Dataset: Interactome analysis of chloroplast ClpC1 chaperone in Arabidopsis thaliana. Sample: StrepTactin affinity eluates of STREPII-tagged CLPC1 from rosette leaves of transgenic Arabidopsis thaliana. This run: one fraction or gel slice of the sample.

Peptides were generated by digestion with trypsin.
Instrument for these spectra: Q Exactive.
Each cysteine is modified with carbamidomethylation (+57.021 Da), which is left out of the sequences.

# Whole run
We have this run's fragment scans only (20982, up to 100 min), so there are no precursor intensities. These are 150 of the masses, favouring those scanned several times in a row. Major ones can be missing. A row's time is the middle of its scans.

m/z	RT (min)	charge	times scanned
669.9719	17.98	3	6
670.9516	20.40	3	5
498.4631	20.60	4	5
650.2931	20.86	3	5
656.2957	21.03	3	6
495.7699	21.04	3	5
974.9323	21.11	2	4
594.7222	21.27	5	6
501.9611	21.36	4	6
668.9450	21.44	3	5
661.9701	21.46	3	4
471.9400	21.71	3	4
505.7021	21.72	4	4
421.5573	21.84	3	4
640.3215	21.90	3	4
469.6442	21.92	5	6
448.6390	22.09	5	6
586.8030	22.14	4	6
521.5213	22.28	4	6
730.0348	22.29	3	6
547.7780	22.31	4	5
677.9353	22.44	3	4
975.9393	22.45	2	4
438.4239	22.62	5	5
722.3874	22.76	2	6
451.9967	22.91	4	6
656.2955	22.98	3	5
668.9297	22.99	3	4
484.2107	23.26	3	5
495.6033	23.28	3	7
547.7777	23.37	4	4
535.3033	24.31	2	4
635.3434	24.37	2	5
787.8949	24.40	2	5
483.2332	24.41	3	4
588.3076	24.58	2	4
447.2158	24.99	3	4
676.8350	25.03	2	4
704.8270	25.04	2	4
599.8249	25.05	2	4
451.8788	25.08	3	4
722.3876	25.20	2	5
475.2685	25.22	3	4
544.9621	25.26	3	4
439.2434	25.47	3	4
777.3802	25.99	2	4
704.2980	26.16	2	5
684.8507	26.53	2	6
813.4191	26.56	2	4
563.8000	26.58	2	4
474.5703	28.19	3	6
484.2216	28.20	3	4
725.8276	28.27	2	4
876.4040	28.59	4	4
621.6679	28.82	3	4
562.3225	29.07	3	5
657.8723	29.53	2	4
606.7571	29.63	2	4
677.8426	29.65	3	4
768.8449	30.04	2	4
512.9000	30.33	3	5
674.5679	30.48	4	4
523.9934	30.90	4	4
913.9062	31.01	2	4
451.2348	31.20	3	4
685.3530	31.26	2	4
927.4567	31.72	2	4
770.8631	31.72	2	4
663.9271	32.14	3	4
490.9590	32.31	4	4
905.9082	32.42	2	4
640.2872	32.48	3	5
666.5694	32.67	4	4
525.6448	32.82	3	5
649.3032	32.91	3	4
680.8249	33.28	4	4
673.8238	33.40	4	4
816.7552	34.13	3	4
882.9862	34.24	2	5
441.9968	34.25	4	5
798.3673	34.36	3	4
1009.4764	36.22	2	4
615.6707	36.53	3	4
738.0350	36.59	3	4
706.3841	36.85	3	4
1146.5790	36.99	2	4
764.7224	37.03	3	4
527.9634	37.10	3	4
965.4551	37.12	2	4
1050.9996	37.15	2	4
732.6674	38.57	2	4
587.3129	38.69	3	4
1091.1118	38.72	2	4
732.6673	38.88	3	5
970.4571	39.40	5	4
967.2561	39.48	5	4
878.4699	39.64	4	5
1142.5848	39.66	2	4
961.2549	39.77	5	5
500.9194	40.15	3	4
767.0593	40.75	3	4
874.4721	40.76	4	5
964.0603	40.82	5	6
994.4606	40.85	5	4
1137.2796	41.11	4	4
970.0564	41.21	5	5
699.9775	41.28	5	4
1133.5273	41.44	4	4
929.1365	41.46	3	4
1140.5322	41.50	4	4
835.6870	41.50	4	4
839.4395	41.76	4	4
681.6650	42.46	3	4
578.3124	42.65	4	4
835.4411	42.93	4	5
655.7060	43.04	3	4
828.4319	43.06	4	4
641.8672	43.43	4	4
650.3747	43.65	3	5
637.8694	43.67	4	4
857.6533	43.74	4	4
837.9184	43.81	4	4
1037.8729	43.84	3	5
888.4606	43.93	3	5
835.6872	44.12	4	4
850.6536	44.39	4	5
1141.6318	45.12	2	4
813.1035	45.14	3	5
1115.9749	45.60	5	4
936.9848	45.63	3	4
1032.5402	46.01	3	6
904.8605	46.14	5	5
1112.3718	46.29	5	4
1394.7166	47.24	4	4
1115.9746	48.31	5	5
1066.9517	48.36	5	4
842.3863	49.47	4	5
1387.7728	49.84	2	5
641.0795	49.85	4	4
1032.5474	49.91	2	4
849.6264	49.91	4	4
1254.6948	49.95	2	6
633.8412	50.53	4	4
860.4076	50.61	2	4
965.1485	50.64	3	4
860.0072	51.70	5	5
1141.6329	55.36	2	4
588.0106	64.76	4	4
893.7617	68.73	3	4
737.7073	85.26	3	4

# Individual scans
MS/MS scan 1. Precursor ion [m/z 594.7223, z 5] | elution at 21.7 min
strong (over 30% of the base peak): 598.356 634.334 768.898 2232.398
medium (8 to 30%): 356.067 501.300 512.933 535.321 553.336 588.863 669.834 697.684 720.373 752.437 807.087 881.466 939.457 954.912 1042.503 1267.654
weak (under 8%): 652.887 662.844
Ions assigned: [(501.30, "y4"), (598.36, "y5 +P"), (1042.50, "y9"), (1267.65, "y11 +PK"), (634.33, "y11++"), (720.37, "y13++ +TA"), (768.90, "y14++ +P"), (512.93, "y14+++"), (697.68, "y19+++"), (553.34, "b5"), (588.86, "b11++"), (652.89, "b12++ +Q"), (939.46, "y17-NH3++"), (535.32, "b5-H2O")]
Ranked matches:
  EVKPVPTKPVTQEPTAPKEDEAPPKEK (good)
Source protein: Protein TIC 62, chloroplastic (TIC62, Q8H0U5)

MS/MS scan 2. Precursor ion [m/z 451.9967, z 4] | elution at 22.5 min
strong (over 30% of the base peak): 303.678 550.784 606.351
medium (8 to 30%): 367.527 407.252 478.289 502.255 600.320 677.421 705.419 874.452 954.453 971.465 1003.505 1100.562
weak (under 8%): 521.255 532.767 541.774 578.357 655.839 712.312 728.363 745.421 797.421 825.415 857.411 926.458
Ions assigned: [(745.42, "y6"), (874.45, "y7 +E"), (1003.51, "y8 +E"), (502.26, "y8++"), (1100.56, "y9 +P"), (550.78, "y9++"), (367.53, "y9+++"), (600.32, "y10++ +V"), (407.25, "b3 +LRH"), (478.29, "b4 +A"), (606.35, "b5 +Q"), (303.68, "b5++"), (705.42, "b6 +V"), (541.77, "y9-H2O++"), (655.84, "y11-NH3++"), (578.36, "a5"), (677.42, "a6")]
Ranked matches:
  LRHAQVPEEARELEK (firm)
Source protein: Chaperone protein ClpC1, chloroplastic (CLPC1, Q9FI56)

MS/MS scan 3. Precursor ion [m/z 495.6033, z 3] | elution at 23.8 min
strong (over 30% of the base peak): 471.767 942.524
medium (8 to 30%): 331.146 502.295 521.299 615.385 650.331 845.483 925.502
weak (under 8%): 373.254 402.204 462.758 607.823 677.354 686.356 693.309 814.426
Ions assigned: [(942.52, "y9"), (471.77, "y9++"), (521.30, "y10++ +V"), (686.36, "y13++ +NSE"), (925.50, "y9-NH3"), (462.76, "y9-H2O++"), (677.35, "y13-H2O++")]
Ranked matches:
  INSEVVNISLPDGK (tentative)
Source protein: Wall-associated receptor kinase-like 6 (WAKL6, Q8GXQ3), if the peptide is right

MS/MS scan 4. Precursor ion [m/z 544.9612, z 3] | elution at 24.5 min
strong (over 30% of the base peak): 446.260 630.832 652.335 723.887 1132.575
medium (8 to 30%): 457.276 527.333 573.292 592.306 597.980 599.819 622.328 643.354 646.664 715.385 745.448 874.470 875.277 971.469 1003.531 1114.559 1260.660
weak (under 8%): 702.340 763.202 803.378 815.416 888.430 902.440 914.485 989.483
Ions assigned: [(446.26, "y4"), (745.45, "y7 +TVV"), (1003.53, "y9 +EE"), (1132.58, "y10 +E"), (1260.66, "y11 +K"), (630.83, "y11++"), (723.89, "y13++ +SV"), (888.43, "b8"), (989.48, "b9 +T"), (1114.56, "y10-H2O"), (622.33, "y11-NH3++"), (715.39, "y13-NH3++"), (971.47, "b9-H2O")]
Ranked matches:
  SVSVKEEETVVVAEK (firm)
Source protein: Patellin-1 (PATL1, Q56WK6)

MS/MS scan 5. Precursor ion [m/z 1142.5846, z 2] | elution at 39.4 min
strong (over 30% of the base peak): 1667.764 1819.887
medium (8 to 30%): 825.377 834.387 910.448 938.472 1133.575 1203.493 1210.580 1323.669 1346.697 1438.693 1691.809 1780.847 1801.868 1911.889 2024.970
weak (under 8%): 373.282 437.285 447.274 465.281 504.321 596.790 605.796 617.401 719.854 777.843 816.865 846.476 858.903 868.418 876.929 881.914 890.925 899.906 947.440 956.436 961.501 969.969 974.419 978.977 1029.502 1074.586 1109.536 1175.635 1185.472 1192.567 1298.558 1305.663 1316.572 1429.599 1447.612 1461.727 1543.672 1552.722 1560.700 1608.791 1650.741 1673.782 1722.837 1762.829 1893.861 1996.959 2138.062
Ions assigned: [(373.28, "y3 +LIK"), (504.32, "y4 +M"), (617.40, "y5 +I"), (846.48, "y7 +ND"), (961.50, "y8 +D"), (1074.59, "y9 +L"), (1175.64, "y10 +T"), (1346.70, "y12 +GN"), (1461.73, "y13 +N(+0.98)"), (1608.79, "y14 +F"), (1722.84, "y15 +N"), (1819.89, "y16 +P"), (910.45, "y16++"), (978.98, "y17++ +H"), (1029.50, "y18++ +T"), (465.28, "b4"), (938.47, "b8"), (1109.54, "b10 +GN"), (1210.58, "b11 +T"), (605.80, "b11++"), (1323.67, "b12 +L"), (1438.69, "b13 +D"), (719.85, "b13++"), (1667.76, "b15 +ND"), (834.39, "b15++"), (1780.85, "b16 +I"), (890.93, "b16++"), (1911.89, "b17 +M"), (2024.97, "b18 +L"), (2138.06, "b19 +I"), (1801.87, "y16-H2O"), (969.97, "y17-H2O++"), (447.27, "b4-H2O"), (1192.57, "b11-H2O"), (596.79, "b11-H2O++"), (1305.66, "b12-H2O"), (1650.74, "b15-NH3"), (825.38, "b15-H2O++"), (1762.83, "b16-H2O"), (881.91, "b16-H2O++"), (1893.86, "b17-H2O"), (947.44, "b17-H2O++"), (437.29, "a4"), (1133.58, "parent-H2O++")]
Ranked matches:
  IITHPNFN(+0.98)GNTLDNDIMLIK (firm)
Source protein: Trypsin (P00761, Sus scrofa), a common contaminant

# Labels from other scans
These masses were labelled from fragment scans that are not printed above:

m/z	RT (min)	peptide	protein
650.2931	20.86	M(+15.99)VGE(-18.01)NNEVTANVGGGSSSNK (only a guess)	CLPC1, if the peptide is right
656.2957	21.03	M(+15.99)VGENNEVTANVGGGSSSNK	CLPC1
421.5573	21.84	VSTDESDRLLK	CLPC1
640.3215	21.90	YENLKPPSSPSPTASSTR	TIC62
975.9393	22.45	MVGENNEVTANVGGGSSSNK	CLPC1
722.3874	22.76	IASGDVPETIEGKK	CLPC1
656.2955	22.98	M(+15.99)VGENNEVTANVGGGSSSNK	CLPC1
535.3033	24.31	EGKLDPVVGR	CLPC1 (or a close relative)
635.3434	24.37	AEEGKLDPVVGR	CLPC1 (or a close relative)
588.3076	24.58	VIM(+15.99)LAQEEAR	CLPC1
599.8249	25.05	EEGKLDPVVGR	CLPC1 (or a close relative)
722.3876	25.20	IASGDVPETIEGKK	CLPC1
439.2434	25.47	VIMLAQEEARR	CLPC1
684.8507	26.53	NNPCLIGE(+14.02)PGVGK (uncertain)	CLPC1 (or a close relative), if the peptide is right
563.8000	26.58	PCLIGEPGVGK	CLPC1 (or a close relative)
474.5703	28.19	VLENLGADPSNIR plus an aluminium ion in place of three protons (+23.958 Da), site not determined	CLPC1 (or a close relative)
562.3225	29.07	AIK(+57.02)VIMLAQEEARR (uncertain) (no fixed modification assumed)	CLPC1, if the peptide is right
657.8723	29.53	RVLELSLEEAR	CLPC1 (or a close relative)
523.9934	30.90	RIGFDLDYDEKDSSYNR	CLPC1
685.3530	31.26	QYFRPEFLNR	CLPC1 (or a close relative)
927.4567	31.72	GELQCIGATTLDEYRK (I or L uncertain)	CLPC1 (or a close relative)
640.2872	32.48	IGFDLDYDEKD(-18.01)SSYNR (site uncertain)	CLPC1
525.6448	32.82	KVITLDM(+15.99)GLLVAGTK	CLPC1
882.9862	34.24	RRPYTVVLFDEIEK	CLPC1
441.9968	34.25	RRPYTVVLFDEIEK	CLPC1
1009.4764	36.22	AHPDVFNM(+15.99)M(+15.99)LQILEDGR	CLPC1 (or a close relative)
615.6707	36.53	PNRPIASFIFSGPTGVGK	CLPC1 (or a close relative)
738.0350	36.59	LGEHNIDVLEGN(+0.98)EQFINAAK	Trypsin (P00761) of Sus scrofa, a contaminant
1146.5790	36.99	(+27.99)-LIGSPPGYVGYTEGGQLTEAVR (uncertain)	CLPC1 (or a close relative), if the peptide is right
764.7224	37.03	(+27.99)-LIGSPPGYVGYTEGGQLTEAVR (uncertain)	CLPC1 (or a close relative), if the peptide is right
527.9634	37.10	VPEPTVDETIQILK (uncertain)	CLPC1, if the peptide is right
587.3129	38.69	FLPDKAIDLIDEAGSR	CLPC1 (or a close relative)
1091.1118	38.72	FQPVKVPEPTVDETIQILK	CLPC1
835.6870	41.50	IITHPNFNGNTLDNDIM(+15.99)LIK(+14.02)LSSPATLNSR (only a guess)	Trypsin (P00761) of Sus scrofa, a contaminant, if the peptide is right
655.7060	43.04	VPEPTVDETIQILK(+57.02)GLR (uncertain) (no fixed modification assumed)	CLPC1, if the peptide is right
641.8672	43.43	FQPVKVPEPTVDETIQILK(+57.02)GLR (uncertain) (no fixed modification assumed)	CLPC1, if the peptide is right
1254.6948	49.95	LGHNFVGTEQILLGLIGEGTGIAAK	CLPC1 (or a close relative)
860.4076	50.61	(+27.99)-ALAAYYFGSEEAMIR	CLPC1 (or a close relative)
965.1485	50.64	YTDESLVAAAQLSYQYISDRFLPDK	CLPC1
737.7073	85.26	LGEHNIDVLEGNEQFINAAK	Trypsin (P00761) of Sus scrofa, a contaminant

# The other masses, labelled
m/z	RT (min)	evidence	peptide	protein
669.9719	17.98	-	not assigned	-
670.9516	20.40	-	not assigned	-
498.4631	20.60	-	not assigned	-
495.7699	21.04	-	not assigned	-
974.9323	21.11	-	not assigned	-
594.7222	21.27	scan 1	EVKPVPTKPVTQEPTAPKEDEAPPKEK	TIC62
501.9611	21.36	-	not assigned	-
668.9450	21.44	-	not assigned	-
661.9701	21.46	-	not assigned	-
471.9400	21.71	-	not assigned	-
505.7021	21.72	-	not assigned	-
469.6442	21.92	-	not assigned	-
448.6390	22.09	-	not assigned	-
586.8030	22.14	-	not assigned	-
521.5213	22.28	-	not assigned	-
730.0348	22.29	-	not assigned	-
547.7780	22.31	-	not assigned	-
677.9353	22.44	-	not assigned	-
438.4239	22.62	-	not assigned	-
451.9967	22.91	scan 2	LRHAQVPEEARELEK	CLPC1
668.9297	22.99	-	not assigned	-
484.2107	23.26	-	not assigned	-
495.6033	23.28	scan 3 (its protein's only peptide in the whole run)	INSEVVNISLPDGK (uncertain)	WAKL6, if the peptide is right (rests on one peptide)
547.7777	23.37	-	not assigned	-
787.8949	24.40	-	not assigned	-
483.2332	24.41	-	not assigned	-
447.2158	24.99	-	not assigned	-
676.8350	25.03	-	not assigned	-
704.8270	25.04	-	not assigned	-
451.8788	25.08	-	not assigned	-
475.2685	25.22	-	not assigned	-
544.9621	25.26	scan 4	SVSVKEEETVVVAEK	PATL1
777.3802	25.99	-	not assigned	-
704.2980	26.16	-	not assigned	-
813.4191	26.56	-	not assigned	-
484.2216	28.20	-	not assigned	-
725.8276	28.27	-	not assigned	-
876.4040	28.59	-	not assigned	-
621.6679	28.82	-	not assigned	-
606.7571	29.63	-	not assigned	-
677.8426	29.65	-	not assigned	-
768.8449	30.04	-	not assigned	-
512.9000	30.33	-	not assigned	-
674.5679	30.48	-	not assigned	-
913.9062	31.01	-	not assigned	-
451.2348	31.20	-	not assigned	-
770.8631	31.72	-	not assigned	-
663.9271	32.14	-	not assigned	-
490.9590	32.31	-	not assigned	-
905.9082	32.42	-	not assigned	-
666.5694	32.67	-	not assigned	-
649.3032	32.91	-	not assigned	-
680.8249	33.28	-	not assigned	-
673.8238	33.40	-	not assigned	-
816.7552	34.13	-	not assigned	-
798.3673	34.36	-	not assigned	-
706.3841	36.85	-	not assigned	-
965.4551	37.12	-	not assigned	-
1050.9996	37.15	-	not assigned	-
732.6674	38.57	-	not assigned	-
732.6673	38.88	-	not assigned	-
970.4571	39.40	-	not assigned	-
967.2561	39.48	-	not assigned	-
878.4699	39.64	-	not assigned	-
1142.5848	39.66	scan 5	IITHPNFN(+0.98)GNTLDNDIMLIK	Trypsin (P00761) of Sus scrofa, a contaminant
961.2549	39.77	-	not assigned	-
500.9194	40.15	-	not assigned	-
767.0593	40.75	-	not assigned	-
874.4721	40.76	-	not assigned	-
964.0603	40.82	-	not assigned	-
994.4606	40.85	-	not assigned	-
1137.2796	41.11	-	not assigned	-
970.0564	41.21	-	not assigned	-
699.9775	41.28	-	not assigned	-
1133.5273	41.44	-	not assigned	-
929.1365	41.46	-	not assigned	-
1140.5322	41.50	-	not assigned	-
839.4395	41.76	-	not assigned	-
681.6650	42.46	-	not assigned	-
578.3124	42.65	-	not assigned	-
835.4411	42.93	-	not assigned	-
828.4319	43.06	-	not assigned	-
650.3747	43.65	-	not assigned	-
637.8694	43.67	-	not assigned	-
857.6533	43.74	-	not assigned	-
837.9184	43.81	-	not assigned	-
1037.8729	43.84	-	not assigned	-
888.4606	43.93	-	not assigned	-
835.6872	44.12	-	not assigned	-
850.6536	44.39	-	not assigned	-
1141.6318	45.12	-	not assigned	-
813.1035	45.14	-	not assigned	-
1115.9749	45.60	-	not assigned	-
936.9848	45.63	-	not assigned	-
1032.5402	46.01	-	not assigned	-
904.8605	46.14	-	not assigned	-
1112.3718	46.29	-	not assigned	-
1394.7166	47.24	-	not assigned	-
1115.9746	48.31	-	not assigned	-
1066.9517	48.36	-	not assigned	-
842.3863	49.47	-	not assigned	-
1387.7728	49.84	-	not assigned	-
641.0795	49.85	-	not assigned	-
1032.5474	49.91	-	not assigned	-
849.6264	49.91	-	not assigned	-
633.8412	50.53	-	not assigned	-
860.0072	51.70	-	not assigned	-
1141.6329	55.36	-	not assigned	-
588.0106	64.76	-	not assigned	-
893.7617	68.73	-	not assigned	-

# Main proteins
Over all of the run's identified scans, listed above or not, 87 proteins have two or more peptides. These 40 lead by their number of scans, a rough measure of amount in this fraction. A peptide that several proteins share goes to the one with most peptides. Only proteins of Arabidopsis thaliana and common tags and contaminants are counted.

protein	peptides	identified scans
Chaperone protein ClpC1, chloroplastic (CLPC1, Q9FI56)	199	3859
Trypsin (P00761, Sus scrofa), a common contaminant	28	149
Elongation factor 2 (LOS1, Q9ASR1)	30	67
Chaperone protein ClpD, chloroplastic (CLPD, P42762)	5	41
26S proteasome non-ATPase regulatory subunit 2 homolog A (RPN1A, Q9SIV2)	16	21
Subtilisin-like protease SBT1.8 (SBT1.8, Q9ZUF6)	14	20
Ribulose bisphosphate carboxylase/oxygenase activase, chloroplastic (RCA, P10896)	11	19
Heat shock protein 90-5, chloroplastic (HSP90-5, Q9SIF2)	15	18
Alpha-glucan phosphorylase 2, cytosolic (PHS2, Q9SD76)	15	16
Cell division control protein 48 homolog A (CDC48A, P54609)	13	15
Importin subunit beta-1 (KPNB1, Q9FJD4)	8	15
Protein TIC 62, chloroplastic (TIC62, Q8H0U5)	4	14
2-oxoglutarate dehydrogenase, mitochondrial (At3g55410, F4IWV2)	11	13
Patellin-1 (PATL1, Q56WK6)	10	13
Coatomer subunit gamma (At4g34450, Q0WW26)	11	12
Alpha-amylase 3, chloroplastic (AMY3, Q94A41)	8	10
Glycine dehydrogenase (decarboxylating) 1, mitochondrial (GLDP1, Q94B78)	8	10
Maltase (AT9943_LOCUS18913, A0A7G2FDZ4)	6	9
Chaperone protein ClpC2, chloroplastic (CLPC2, Q9SXJ7)	8	8
Lipoxygenase 2, chloroplastic (LOX2, P38418)	6	8
Keratin, type I cytoskeletal 10 (KRT10, P13645, Homo sapiens), a common contaminant	7	7
Keratin, type II cytoskeletal 2 epidermal (KRT2, P35908, Homo sapiens), a common contaminant	7	7
Elongation factor G, chloroplastic (CPEFG, Q9SI75)	6	7
Ribulose bisphosphate carboxylase large chain (rbcL, O03042)	6	7
Keratin, type II cytoskeletal 1 (KRT1, P04264, Homo sapiens), a common contaminant	6	7
4-alpha-glucanotransferase DPE2 (DPE2, Q8RXD9)	6	6
Coatomer subunit beta-2 (At4g31490, Q9SV20) (or a close relative)	6	6
Alpha-xylosidase 1 (XYL1, Q9S7Y7)	6	6
Chaperone protein ClpB3, chloroplastic (CLPB3, Q9LF37)	5	6
Endoplasmin homolog (HSP90-7, Q9STX5)	5	6
Alanine--tRNA ligase (ALATS, P36428)	5	5
5-methyltetrahydropteroyltriglutamate--homocysteine methyltransferase 1 (MS1, O50008)	5	5
Actin-7 (ACT7, P53492) (or a close relative)	5	5
Glyceraldehyde-3-phosphate dehydrogenase GAPA1, chloroplastic (GAPA1, P25856) (or a close relative)	5	5
Acetyl-coenzyme A carboxylase carboxyl transferase subunit alpha, chloroplastic (CAC3, Q9LD43)	5	5
Elongation factor Tu, chloroplastic (TUFA, P17745)	4	5
Probable alpha,alpha-trehalose-phosphate synthase [UDP-forming] 8 (TPS8, Q0WUI9)	4	5
Subtilisin-like protease SBT1.7 (SBT1.7, O65351)	4	5
Heat shock protein 90-2 (HSP90-2, P55737) (or a close relative)	4	4
Heat shock 70 kDa protein 6, chloroplastic (HSP70-6, Q9STW6)	4	4